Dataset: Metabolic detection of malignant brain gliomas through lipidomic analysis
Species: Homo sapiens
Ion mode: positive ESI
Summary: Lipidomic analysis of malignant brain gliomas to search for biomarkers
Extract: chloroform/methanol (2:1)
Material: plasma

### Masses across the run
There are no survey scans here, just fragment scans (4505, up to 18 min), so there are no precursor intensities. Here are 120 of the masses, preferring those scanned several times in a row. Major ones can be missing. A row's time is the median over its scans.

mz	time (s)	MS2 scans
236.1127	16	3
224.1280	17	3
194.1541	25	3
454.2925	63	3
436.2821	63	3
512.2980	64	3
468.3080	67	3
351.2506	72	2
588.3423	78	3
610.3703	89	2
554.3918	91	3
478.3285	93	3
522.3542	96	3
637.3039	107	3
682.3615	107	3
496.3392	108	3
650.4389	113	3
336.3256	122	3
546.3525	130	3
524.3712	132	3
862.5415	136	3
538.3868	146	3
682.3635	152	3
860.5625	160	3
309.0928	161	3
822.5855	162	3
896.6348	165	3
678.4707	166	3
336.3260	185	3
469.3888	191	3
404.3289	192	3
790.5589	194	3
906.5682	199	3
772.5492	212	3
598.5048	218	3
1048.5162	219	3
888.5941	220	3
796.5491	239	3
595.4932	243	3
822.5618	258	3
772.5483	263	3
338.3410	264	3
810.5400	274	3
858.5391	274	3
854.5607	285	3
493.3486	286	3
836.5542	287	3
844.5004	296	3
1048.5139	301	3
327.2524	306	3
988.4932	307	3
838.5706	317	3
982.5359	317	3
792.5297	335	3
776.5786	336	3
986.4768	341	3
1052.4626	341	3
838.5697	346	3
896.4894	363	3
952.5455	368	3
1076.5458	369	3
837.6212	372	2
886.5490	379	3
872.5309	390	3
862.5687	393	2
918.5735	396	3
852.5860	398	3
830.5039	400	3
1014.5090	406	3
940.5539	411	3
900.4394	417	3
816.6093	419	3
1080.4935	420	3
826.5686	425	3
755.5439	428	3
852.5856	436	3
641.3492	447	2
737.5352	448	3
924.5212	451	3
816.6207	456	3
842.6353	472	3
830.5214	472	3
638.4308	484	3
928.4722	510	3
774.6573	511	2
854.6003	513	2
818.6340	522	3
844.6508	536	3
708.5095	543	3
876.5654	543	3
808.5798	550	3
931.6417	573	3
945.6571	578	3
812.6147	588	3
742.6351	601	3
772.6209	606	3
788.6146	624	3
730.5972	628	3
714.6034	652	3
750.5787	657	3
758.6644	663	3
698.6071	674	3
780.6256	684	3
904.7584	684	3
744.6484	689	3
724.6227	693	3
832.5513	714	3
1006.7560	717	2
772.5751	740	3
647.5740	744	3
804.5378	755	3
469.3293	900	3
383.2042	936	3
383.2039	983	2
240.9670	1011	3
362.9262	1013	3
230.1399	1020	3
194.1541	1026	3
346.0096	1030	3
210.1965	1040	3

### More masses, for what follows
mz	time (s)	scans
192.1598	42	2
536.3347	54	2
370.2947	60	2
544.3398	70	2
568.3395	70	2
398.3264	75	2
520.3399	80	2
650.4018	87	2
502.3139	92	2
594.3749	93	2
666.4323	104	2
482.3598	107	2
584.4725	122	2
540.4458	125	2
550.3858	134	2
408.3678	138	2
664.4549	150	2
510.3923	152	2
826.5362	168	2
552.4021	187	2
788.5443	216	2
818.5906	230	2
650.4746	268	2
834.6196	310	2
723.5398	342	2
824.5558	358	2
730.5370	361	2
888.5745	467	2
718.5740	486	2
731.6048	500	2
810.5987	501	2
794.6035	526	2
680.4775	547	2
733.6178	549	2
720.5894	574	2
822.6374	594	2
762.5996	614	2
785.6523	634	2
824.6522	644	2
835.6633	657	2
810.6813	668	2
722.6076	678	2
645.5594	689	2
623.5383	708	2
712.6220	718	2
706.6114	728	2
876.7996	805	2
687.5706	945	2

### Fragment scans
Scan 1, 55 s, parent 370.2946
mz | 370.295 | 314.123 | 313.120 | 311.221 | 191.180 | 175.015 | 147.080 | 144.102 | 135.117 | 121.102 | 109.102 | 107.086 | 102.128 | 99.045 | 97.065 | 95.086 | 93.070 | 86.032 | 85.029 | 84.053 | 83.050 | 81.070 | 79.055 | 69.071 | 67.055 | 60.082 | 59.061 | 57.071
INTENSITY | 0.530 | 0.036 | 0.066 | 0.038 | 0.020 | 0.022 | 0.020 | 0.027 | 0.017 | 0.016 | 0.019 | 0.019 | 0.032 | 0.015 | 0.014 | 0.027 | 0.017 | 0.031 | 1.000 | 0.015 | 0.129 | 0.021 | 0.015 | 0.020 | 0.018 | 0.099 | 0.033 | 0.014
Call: CAR 14:1, C21H39NO4, [M+H]+; acylcarnitine by its class-specific fragments. The chain is known only by its carbons and double bonds.
Peaks: 60.082: C3H10N+; 83.050: C5H7O+; 85.029: C4H5O2+; 370.295: C21H40NO4+ precursor

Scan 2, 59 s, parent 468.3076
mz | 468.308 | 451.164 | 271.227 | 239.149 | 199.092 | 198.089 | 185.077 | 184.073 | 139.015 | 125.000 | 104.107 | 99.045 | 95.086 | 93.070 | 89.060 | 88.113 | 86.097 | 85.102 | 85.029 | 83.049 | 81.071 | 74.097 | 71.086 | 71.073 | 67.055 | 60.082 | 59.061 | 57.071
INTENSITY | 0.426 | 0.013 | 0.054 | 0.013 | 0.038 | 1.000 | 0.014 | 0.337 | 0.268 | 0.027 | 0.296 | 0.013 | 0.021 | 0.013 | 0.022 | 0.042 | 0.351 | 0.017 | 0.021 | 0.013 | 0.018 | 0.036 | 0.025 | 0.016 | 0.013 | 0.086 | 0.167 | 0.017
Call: lysophosphatidylcholine; LPC 14:0; C22H46NO7P; [M+H]+.
Peaks: 60.082: C3H10N+; 86.097: C5H12N+; 88.113: C5H14N+; 104.107: C5H14NO+; 139.015: C3H8O4P+; 198.089: C6H17NO4P+; 271.227: C16H31O3+; 468.308: C22H47NO7P+ precursor

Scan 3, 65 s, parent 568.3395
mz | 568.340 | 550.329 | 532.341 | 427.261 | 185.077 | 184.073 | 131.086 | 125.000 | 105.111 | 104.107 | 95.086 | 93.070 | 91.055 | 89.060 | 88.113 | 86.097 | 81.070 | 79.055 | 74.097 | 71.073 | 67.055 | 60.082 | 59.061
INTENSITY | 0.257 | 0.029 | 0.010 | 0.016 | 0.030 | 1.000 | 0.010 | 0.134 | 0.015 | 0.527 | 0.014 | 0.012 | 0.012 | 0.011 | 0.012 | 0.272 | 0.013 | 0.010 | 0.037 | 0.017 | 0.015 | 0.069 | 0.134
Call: lysophosphatidylcholine; LPC 22:6; C30H50NO7P; [M+H]+.
Peaks: 60.082: C3H10N+; 86.097: C5H12N+; 104.107: C5H14NO+; 125.000: C2H6O4P+; 568.340: C30H51NO7P+ precursor

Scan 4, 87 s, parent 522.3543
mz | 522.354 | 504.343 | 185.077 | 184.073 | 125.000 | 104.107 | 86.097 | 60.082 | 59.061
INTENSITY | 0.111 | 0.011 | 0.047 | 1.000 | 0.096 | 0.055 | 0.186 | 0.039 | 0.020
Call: Fragments are those of a lysophosphatidylcholine. Mass fits LPC 18:1, C26H52NO7P, as [M+H]+.
Peaks: 86.097: C5H12N+; 104.107: C5H14NO+; 125.000: C2H6O4P+; 522.354: C26H53NO7P+ precursor

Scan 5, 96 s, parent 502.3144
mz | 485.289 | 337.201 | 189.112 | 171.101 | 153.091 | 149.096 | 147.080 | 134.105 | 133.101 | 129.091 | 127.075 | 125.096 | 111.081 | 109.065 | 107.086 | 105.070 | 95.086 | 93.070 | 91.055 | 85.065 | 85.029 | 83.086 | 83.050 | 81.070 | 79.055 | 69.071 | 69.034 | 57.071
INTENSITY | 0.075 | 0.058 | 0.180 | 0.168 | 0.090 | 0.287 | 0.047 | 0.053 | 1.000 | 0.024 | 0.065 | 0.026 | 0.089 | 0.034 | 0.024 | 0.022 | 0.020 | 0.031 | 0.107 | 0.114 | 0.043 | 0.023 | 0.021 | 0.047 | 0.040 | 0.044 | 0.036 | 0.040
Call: Level 3: C29H40O6 | [M+NH4]+ | C1(C(O)CO)OC(c2ccc(CCC)cc2)OC2C(CCC)OC(c3ccc(CCC)cc3)OC12 or isomer.
Peaks: 79.055: C6H7+; 85.065: C5H9O+; 91.055: C7H7+; 105.070: C8H9+; 109.065: C7H9O+; 133.101: C10H13+; 147.080: C10H11O+; 149.096: C10H13O+; 153.091: C9H13O2+; 171.101: C9H15O3+; 189.112: C9H17O4+; 485.289: C29H41O6+ (NH3 lost)

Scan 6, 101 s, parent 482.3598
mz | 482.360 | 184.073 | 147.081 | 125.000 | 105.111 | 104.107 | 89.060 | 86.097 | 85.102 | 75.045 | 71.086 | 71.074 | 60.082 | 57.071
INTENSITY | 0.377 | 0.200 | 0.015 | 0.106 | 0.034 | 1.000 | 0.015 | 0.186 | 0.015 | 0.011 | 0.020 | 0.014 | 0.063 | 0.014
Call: LPC O-16:0, C24H52NO6P, [M+H]+ (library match).
Peaks: 57.071: C4H9+; 60.082: C3H10N+; 71.086: C5H11+; 75.045: C3H7O2+; 85.102: C6H13+; 86.097: C5H12N+; 104.107: C5H14NO+; 125.000: C2H6O4P+; 482.360: C24H53NO6P+ precursor

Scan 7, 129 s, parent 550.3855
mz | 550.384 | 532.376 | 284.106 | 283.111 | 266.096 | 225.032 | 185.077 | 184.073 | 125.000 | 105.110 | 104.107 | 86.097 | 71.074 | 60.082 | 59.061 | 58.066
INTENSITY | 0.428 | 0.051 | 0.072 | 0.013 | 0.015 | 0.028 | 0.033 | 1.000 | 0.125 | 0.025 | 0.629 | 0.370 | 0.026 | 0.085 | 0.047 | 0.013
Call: [M+H]+ of LPC 20:1, C28H56NO7P (rule-based lipid annotation).
Peaks: 60.082: C3H10N+; 86.097: C5H12N+; 104.107: C5H14NO+; 125.000: C2H6O4P+; 532.376: C28H55NO6P+ (H2O lost); 550.384: C28H57NO7P+ precursor

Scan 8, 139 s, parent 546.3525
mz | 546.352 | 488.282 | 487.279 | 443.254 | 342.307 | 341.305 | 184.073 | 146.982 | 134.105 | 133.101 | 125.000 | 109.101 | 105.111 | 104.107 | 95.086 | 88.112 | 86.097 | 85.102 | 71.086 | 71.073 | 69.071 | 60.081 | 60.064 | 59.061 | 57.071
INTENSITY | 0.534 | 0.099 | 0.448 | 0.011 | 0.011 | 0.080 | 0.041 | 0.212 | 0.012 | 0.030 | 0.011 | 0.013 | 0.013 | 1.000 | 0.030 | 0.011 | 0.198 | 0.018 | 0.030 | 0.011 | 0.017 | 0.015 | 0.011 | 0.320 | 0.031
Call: C26H54NO7P, seen as [M+Na]+: LPC 18:0. Compound class: lysophosphatidylcholine.
Peaks: 57.071: C4H9+; 60.081: C3H10N+; 71.086: C5H11+; 85.102: C6H13+; 86.097: C5H12N+; 95.086: C7H11+; 104.107: C5H14NO+; 109.101: C8H13+; 146.982: C2H5NaO4P+; 341.305: C21H41O3+; 487.279: C23H45NaO7P+ (C3H9N lost); 546.352: C26H54NNaO7P+ precursor

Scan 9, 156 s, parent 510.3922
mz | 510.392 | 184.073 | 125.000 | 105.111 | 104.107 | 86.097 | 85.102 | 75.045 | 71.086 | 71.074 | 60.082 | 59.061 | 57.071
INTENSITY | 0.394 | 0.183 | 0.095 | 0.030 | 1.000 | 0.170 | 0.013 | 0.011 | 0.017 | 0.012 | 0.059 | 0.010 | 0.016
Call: Lipid LPC O-18:0 (C26H56NO6P, [M+H]+), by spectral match.
Peaks: 57.071: C4H9+; 60.082: C3H10N+; 71.086: C5H11+; 75.045: C3H7O2+; 85.102: C6H13+; 86.097: C5H12N+; 104.107: C5H14NO+; 125.000: C2H6O4P+; 510.392: C26H57NO6P+ precursor

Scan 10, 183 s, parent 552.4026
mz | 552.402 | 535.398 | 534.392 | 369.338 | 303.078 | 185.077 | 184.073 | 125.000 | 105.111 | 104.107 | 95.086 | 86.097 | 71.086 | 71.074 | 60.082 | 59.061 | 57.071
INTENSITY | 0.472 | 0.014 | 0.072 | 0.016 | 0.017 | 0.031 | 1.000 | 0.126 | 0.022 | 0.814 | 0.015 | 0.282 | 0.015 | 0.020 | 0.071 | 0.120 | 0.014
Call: [M+H]+ of LPC 20:0, C28H58NO7P (rule-based lipid annotation).
Peaks: 60.082: C3H10N+; 86.097: C5H12N+; 104.107: C5H14NO+; 125.000: C2H6O4P+; 534.392: C28H57NO6P+ (H2O lost); 552.402: C28H59NO7P+ precursor

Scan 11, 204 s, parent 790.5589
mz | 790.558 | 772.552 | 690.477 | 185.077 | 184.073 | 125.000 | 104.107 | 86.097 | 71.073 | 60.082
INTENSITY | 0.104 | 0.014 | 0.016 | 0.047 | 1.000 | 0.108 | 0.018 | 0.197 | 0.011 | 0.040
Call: A weak lead: PC 34:2;O2, C42H80NO10P, [M+H]+. Estimated probability 0.64.
Peaks: 86.097: C5H12N+; 125.000: C2H6O4P+; 790.558: C42H81NO10P+ precursor

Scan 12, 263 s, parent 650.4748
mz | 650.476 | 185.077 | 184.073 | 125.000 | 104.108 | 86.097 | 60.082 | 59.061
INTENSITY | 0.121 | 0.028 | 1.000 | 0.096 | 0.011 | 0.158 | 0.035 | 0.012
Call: Level 3: PC 26:0 | C34H68NO8P | [M+H]+.
Peaks: 86.097: C5H12N+; 125.000: C2H6O4P+; 650.476: C34H69NO8P+ precursor

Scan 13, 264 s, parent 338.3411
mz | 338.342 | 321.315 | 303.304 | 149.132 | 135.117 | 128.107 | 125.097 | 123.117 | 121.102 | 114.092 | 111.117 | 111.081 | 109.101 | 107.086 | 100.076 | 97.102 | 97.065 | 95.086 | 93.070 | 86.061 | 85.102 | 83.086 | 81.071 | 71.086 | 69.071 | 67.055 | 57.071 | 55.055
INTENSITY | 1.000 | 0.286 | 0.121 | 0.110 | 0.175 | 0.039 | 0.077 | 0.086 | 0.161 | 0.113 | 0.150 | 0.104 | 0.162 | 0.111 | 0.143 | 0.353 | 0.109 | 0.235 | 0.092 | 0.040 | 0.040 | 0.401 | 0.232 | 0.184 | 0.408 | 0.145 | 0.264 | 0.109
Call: C22H43NO, seen as [M+H]+: FA 22:1 amide.
Peaks: 55.055: C4H7+; 57.071: C4H9+; 67.055: C5H7+; 69.071: C5H9+; 71.086: C5H11+; 81.071: C6H9+; 83.086: C6H11+; 85.102: C6H13+; 86.061: C4H8NO+; 93.070: C7H9+; 95.086: C7H11+; 97.065: C6H9O+; 97.102: C7H13+; 100.076: C5H10NO+; 107.086: C8H11+; 109.101: C8H13+; 111.081: C7H11O+; 111.117: C8H15+; 114.092: C6H12NO+; 121.102: C9H13+; 123.117: C9H15+; 125.097: C8H13O+; 128.107: C7H14NO+; 135.117: C10H15+; 149.132: C11H17+; 303.304: C22H39+ (H2O + NH3 lost); 321.315: C22H41O+ (NH3 lost); 338.342: C22H44NO+ precursor

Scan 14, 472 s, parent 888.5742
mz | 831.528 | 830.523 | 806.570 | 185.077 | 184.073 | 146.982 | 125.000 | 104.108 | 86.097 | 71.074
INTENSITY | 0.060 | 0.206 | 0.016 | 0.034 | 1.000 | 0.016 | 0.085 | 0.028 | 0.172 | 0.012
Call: Probably PC 42:9;O2, C50H82NO10P, as [M+H]+. Estimated probability 0.78.
Peaks: 86.097: C5H12N+; 125.000: C2H6O4P+

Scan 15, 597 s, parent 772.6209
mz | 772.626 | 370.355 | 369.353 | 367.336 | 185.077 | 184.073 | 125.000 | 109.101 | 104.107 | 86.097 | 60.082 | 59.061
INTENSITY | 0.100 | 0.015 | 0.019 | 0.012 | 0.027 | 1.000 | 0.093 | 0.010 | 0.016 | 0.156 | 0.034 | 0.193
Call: [M+H]+ of PC O-36:2, C44H86NO7P (rule-based lipid annotation). Only the total of carbons and double bonds is known.
Peaks: 86.097: C5H12N+; 125.000: C2H6O4P+; 772.626: C44H87NO7P+ precursor

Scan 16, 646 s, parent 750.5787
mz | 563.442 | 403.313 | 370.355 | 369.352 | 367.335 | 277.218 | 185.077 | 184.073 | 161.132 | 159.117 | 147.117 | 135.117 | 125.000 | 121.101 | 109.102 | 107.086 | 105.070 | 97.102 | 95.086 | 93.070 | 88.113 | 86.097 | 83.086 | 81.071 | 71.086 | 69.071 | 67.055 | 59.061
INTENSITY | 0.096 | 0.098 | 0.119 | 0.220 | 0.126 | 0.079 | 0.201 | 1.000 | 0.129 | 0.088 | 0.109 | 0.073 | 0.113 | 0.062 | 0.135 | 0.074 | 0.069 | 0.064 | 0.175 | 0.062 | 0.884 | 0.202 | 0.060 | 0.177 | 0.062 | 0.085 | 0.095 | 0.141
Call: A weak lead: PC O-36:4, C44H82NO7P, [M+H-H2O]+. Estimated probability 0.58.
Peaks: 67.055: C5H7+; 69.071: C5H9+; 71.086: C5H11+; 81.071: C6H9+; 83.086: C6H11+; 86.097: C5H12N+; 88.113: C5H14N+; 93.070: C7H9+; 95.086: C7H11+; 97.102: C7H13+; 105.070: C8H9+; 107.086: C8H11+; 109.102: C8H13+; 121.101: C9H13+; 125.000: C2H6O4P+; 135.117: C10H15+; 147.117: C11H15+; 159.117: C12H15+; 161.132: C12H17+; 277.218: C18H29O2+; 367.335: C27H43+; 369.352: C27H45+; 563.442: C31H64O6P+

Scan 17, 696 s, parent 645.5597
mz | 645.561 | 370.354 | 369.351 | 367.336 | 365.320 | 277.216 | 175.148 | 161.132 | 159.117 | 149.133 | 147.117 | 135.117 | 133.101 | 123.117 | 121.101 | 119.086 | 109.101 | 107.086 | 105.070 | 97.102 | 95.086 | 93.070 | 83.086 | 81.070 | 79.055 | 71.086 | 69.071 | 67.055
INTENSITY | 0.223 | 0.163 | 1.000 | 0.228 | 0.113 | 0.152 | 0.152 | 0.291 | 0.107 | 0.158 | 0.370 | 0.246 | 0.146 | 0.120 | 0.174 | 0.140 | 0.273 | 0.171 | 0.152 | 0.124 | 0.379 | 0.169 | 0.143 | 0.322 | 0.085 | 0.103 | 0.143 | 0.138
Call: Probably CE 18:4, C45H72O2, as [M+H]+. Estimated probability 0.76.
Peaks: 67.055: C5H7+; 69.071: C5H9+; 71.086: C5H11+; 79.055: C6H7+; 81.070: C6H9+; 83.086: C6H11+; 93.070: C7H9+; 95.086: C7H11+; 97.102: C7H13+; 105.070: C8H9+; 107.086: C8H11+; 109.101: C8H13+; 119.086: C9H11+; 121.101: C9H13+; 123.117: C9H15+; 133.101: C10H13+; 135.117: C10H15+; 147.117: C11H15+; 149.133: C11H17+; 159.117: C12H15+; 161.132: C12H17+; 175.148: C13H19+; 277.216: C18H29O2+; 365.320: C27H41+; 367.336: C27H43+; 369.351: C27H45+; 645.561: C45H73O2+ precursor

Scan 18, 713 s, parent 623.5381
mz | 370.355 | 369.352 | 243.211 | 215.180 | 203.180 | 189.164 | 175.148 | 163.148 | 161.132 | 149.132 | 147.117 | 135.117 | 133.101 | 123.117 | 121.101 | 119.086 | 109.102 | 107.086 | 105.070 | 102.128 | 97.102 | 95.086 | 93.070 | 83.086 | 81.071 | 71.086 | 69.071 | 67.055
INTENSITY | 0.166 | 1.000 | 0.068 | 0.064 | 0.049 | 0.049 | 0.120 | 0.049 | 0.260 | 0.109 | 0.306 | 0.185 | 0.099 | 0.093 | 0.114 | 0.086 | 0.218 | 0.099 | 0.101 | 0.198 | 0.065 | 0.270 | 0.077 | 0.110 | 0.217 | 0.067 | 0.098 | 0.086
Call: A weak lead: CE 15:2;O, C42H70O3, [M+H]+. Estimated probability 0.53.
Peaks: 67.055: C5H7+; 69.071: C5H9+; 71.086: C5H11+; 81.071: C6H9+; 83.086: C6H11+; 93.070: C7H9+; 95.086: C7H11+; 97.102: C7H13+; 105.070: C8H9+; 107.086: C8H11+; 109.102: C8H13+; 119.086: C9H11+; 121.101: C9H13+; 123.117: C9H15+; 133.101: C10H13+; 135.117: C10H15+; 147.117: C11H15+; 149.132: C11H17+; 161.132: C12H17+; 163.148: C12H19+; 175.148: C13H19+; 189.164: C14H21+; 203.180: C15H23+; 215.180: C16H23+; 243.211: C18H27+; 369.352: C27H45+

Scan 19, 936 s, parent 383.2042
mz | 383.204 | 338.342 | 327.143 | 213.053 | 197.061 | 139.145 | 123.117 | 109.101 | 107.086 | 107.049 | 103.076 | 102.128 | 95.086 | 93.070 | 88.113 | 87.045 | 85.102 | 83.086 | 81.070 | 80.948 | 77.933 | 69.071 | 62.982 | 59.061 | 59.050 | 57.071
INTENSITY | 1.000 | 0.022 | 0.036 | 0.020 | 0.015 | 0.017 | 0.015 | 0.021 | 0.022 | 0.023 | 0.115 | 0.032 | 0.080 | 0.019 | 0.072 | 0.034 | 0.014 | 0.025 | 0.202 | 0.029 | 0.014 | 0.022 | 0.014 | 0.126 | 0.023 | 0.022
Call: [M+Na]+ of C18H32O7; best candidate, uncertain: Tributyl citrate, CCCCOC(=O)CC(O)(CC(=O)OCCCC)C(=O)OCCCC. Estimated probability 0.69.
Peaks: 57.071: C4H9+; 59.050: C3H7O+; 69.071: C5H9+; 81.070: C6H9+; 83.086: C6H11+; 85.102: C6H13+; 87.045: C4H7O2+; 93.070: C7H9+; 95.086: C7H11+; 103.076: C5H11O2+; 107.049: C7H7O+; 107.086: C8H11+; 109.101: C8H13+; 123.117: C9H15+; 327.143: C14H24NaO7+ (C4H8 lost); 383.204: C18H32NaO7+ precursor
Structure candidates for C18H32O7 [M+Na]+, most likely first: Tributyl citrate, CCCCOC(=O)CC(O)(CC(=O)OCCCC)C(=O)OCCCC: 69%; something else: 31%

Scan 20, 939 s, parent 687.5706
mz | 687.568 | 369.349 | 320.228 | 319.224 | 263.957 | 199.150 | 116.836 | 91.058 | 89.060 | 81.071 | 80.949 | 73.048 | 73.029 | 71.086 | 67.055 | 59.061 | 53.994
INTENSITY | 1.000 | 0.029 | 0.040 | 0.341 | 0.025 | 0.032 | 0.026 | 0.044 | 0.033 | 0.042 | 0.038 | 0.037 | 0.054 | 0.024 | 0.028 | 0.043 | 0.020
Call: Probably CE 18:2;O, C45H76O3, as [M+Na]+. Estimated probability 0.72.
Peaks: 67.055: C5H7+; 71.086: C5H11+; 73.029: C3H5O2+; 81.071: C6H9+; 199.150: C15H19+; 319.224: C18H32NaO3+; 687.568: C45H76NaO3+ precursor

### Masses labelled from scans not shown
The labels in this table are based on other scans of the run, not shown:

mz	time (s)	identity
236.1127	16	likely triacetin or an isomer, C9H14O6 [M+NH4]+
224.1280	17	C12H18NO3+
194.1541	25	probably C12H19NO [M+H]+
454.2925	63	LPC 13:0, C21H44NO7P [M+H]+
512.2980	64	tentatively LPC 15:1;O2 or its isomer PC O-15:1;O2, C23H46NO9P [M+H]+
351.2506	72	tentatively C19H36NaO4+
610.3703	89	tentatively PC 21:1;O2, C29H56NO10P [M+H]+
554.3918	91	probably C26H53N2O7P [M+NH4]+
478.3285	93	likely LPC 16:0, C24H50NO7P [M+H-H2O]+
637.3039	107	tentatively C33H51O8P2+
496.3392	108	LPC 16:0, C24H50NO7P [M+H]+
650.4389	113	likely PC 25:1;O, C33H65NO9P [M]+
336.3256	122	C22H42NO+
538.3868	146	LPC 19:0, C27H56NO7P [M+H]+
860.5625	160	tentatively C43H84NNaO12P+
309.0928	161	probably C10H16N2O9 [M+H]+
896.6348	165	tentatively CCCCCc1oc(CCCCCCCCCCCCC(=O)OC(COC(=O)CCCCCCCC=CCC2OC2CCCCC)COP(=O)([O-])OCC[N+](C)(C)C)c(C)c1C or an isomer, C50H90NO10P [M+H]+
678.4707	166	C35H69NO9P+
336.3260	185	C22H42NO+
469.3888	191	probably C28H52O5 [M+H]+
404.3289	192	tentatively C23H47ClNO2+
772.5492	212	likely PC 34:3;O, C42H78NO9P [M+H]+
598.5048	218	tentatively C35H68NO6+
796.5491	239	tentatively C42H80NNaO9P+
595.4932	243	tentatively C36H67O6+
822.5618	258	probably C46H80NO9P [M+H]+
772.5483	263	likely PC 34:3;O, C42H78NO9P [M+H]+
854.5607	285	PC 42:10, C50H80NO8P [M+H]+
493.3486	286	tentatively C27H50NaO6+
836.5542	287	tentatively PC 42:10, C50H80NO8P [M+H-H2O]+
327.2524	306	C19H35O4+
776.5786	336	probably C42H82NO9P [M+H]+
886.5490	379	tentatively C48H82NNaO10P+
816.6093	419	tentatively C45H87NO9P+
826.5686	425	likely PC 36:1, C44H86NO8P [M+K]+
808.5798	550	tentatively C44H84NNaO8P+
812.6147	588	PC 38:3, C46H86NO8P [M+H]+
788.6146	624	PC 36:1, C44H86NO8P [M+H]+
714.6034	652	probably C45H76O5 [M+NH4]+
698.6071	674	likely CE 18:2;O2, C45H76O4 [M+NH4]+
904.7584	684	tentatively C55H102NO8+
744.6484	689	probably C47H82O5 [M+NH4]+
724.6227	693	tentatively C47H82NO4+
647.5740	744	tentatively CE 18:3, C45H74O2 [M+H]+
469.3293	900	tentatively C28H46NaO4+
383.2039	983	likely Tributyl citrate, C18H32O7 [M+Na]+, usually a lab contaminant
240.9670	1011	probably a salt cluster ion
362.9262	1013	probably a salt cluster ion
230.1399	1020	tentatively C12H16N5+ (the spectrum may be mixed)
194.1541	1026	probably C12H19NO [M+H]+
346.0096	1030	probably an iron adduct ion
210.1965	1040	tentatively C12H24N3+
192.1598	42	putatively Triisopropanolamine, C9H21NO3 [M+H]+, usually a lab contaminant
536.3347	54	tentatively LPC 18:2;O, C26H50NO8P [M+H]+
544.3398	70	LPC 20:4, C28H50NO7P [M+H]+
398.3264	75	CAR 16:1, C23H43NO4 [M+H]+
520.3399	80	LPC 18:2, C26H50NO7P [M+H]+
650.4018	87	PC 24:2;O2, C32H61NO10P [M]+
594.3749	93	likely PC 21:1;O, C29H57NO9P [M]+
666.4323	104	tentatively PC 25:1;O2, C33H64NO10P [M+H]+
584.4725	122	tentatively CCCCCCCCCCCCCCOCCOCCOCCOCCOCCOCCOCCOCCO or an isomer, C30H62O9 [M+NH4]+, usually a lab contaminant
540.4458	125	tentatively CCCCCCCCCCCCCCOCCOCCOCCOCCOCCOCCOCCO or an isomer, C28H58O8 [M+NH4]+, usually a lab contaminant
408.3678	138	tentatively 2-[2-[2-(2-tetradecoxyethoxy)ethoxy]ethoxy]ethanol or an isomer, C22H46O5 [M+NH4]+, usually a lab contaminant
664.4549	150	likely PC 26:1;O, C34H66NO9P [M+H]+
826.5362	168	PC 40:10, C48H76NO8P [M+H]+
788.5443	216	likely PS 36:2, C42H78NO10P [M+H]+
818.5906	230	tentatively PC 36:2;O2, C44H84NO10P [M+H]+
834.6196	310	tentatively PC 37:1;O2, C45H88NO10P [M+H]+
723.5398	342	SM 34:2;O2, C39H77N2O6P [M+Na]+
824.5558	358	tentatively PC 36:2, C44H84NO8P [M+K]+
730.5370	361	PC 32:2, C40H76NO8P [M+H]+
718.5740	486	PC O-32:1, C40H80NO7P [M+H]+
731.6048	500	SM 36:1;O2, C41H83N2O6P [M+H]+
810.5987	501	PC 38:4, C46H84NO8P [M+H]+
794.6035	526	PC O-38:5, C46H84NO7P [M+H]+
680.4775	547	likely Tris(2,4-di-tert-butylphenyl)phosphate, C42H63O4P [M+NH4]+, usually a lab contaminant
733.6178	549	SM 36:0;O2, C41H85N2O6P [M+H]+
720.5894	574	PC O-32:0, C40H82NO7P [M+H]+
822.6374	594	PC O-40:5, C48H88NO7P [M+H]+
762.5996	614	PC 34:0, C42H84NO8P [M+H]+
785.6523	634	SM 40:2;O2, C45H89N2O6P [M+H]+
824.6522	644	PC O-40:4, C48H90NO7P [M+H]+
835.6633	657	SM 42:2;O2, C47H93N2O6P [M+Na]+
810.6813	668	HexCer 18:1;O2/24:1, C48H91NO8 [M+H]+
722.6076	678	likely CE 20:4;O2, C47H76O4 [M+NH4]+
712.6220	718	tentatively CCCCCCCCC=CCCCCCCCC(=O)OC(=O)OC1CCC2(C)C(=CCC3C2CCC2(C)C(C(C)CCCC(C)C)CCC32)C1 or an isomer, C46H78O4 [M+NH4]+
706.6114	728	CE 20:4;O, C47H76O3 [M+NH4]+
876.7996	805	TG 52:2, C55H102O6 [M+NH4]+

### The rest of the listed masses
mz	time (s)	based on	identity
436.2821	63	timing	probably [M+H-H2O]+ of the molecule that gives 454.2925 (LPC 13:0)
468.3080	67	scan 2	LPC 14:0, C22H46NO7P [M+H]+
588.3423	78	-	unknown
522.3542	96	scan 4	LPC 18:1, C26H52NO7P [M+H]+
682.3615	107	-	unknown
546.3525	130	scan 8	putatively LPC 18:0, C26H54NO7P [M+Na]+
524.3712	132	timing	probably [M+H]+ of the molecule that gives 546.3525 (putatively LPC 18:0)
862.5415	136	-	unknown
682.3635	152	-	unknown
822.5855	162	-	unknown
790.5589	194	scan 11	tentatively PC 34:2;O2, C42H80NO10P [M+H]+
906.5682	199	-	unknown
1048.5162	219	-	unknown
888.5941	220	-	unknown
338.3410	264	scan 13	putatively FA 22:1 amide, C22H43NO [M+H]+, usually a lab contaminant
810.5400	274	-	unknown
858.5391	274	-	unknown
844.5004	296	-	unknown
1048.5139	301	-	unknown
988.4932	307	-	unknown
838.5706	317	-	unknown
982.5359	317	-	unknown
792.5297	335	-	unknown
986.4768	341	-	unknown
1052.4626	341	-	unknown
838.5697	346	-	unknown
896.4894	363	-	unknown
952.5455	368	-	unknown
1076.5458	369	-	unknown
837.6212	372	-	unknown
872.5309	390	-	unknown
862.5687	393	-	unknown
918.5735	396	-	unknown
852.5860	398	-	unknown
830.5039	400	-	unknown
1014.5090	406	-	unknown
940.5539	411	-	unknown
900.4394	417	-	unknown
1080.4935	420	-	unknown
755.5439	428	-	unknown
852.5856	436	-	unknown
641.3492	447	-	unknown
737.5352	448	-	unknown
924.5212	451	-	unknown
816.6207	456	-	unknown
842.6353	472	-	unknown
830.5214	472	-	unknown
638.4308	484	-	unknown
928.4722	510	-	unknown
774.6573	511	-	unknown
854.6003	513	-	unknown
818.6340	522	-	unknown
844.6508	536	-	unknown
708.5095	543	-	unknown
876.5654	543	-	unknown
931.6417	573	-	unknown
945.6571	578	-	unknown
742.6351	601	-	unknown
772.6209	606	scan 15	PC O-36:2, C44H86NO7P [M+H]+
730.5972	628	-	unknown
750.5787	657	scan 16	tentatively PC O-36:4, C44H82NO7P [M+H-H2O]+
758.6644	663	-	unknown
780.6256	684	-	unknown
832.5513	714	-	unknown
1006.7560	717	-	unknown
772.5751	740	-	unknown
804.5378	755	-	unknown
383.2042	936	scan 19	tentatively Tributyl citrate, C18H32O7 [M+Na]+, usually a lab contaminant
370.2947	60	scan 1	CAR 14:1, C21H39NO4 [M+H]+
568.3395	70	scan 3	LPC 22:6, C30H50NO7P [M+H]+
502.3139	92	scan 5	tentatively CCCc1ccc(C2OC(C(O)CO)C3OC(c4ccc(CCC)cc4)OC(CCC)C3O2)cc1 or an isomer, C29H40O6 [M+NH4]+
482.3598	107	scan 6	putatively LPC O-16:0, C24H52NO6P [M+H]+
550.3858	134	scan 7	LPC 20:1, C28H56NO7P [M+H]+
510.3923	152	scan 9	putatively LPC O-18:0, C26H56NO6P [M+H]+
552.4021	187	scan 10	LPC 20:0, C28H58NO7P [M+H]+
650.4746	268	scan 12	PC 26:0, C34H68NO8P [M+H]+
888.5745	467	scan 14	likely PC 42:9;O2, C50H82NO10P [M+H]+
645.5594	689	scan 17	likely CE 18:4, C45H72O2 [M+H]+
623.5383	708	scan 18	tentatively CE 15:2;O, C42H70O3 [M+H]+
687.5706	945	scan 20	likely CE 18:2;O, C45H76O3 [M+Na]+

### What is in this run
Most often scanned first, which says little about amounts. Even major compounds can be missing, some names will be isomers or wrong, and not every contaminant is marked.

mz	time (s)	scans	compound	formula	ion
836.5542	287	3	tentatively PC 42:10	C50H80NO8P	[M+H-H2O]+
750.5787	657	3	tentatively PC O-36:4	C44H82NO7P	[M+H-H2O]+
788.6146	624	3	PC 36:1	C44H86NO8P	[M+H]+
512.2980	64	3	tentatively LPC 15:1;O2 or its isomer PC O-15:1;O2	C23H46NO9P	[M+H]+
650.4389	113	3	likely PC 25:1;O	C33H65NO9P	[M]+
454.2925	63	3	LPC 13:0	C21H44NO7P	[M+H]+
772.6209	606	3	PC O-36:2	C44H86NO7P	[M+H]+
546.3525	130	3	putatively LPC 18:0	C26H54NO7P	[M+Na]+
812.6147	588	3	PC 38:3	C46H86NO8P	[M+H]+
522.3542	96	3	LPC 18:1	C26H52NO7P	[M+H]+
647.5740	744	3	tentatively CE 18:3	C45H74O2	[M+H]+
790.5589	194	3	tentatively PC 34:2;O2	C42H80NO10P	[M+H]+
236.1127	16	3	likely triacetin or an isomer	C9H14O6	[M+NH4]+
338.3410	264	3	putatively FA 22:1 amide, usually a lab contaminant	C22H43NO	[M+H]+
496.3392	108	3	LPC 16:0	C24H50NO7P	[M+H]+
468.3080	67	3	LPC 14:0	C22H46NO7P	[M+H]+
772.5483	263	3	likely PC 34:3;O	C42H78NO9P	[M+H]+
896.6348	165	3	tentatively CCCCCc1oc(CCCCCCCCCCCCC(=O)OC(COC(=O)CCCCCCCC=CCC2OC2CCCCC)COP(=O)([O-])OCC[N+](C)(C)C)c(C)c1C or an isomer	C50H90NO10P	[M+H]+
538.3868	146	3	LPC 19:0	C27H56NO7P	[M+H]+
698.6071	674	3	likely CE 18:2;O2	C45H76O4	[M+NH4]+
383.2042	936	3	tentatively Tributyl citrate, usually a lab contaminant	C18H32O7	[M+Na]+
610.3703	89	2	tentatively PC 21:1;O2	C29H56NO10P	[M+H]+
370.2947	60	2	CAR 14:1	C21H39NO4	[M+H]+
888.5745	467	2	likely PC 42:9;O2	C50H82NO10P	[M+H]+
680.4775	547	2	likely Tris(2,4-di-tert-butylphenyl)phosphate, usually a lab contaminant	C42H63O4P	[M+NH4]+
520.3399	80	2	LPC 18:2	C26H50NO7P	[M+H]+
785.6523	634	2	SM 40:2;O2	C45H89N2O6P	[M+H]+
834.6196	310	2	tentatively PC 37:1;O2	C45H88NO10P	[M+H]+
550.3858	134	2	LPC 20:1	C28H56NO7P	[M+H]+
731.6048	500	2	SM 36:1;O2	C41H83N2O6P	[M+H]+
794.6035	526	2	PC O-38:5	C46H84NO7P	[M+H]+
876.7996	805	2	TG 52:2	C55H102O6	[M+NH4]+
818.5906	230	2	tentatively PC 36:2;O2	C44H84NO10P	[M+H]+
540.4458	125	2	tentatively CCCCCCCCCCCCCCOCCOCCOCCOCCOCCOCCOCCO or an isomer, usually a lab contaminant	C28H58O8	[M+NH4]+
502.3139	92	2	tentatively CCCc1ccc(C2OC(C(O)CO)C3OC(c4ccc(CCC)cc4)OC(CCC)C3O2)cc1 or an isomer	C29H40O6	[M+NH4]+
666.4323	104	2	tentatively PC 25:1;O2	C33H64NO10P	[M+H]+
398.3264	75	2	CAR 16:1	C23H43NO4	[M+H]+
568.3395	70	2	LPC 22:6	C30H50NO7P	[M+H]+
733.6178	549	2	SM 36:0;O2	C41H85N2O6P	[M+H]+
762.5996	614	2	PC 34:0	C42H84NO8P	[M+H]+
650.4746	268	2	PC 26:0	C34H68NO8P	[M+H]+
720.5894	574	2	PC O-32:0	C40H82NO7P	[M+H]+
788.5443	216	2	likely PS 36:2	C42H78NO10P	[M+H]+
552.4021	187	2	LPC 20:0	C28H58NO7P	[M+H]+
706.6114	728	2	CE 20:4;O	C47H76O3	[M+NH4]+
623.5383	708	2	tentatively CE 15:2;O	C42H70O3	[M+H]+
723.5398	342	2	SM 34:2;O2	C39H77N2O6P	[M+Na]+
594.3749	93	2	likely PC 21:1;O	C29H57NO9P	[M]+
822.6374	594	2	PC O-40:5	C48H88NO7P	[M+H]+
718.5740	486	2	PC O-32:1	C40H80NO7P	[M+H]+
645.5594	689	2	likely CE 18:4	C45H72O2	[M+H]+
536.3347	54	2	tentatively LPC 18:2;O	C26H50NO8P	[M+H]+
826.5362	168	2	PC 40:10	C48H76NO8P	[M+H]+
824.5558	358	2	tentatively PC 36:2	C44H84NO8P	[M+K]+
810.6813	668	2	HexCer 18:1;O2/24:1	C48H91NO8	[M+H]+
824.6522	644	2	PC O-40:4	C48H90NO7P	[M+H]+
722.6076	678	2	likely CE 20:4;O2	C47H76O4	[M+NH4]+
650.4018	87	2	PC 24:2;O2	C32H61NO10P	[M]+
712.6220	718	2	tentatively CCCCCCCCC=CCCCCCCCC(=O)OC(=O)OC1CCC2(C)C(=CCC3C2CCC2(C)C(C(C)CCCC(C)C)CCC32)C1 or an isomer	C46H78O4	[M+NH4]+
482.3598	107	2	putatively LPC O-16:0	C24H52NO6P	[M+H]+
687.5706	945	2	likely CE 18:2;O	C45H76O3	[M+Na]+
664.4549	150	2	likely PC 26:1;O	C34H66NO9P	[M+H]+
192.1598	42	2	putatively Triisopropanolamine, usually a lab contaminant	C9H21NO3	[M+H]+
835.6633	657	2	SM 42:2;O2	C47H93N2O6P	[M+Na]+
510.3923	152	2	putatively LPC O-18:0	C26H56NO6P	[M+H]+
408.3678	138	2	tentatively 2-[2-[2-(2-tetradecoxyethoxy)ethoxy]ethoxy]ethanol or an isomer, usually a lab contaminant	C22H46O5	[M+NH4]+
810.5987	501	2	PC 38:4	C46H84NO8P	[M+H]+
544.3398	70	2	LPC 20:4	C28H50NO7P	[M+H]+
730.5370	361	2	PC 32:2	C40H76NO8P	[M+H]+
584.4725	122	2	tentatively CCCCCCCCCCCCCCOCCOCCOCCOCCOCCOCCOCCOCCO or an isomer, usually a lab contaminant	C30H62O9	[M+NH4]+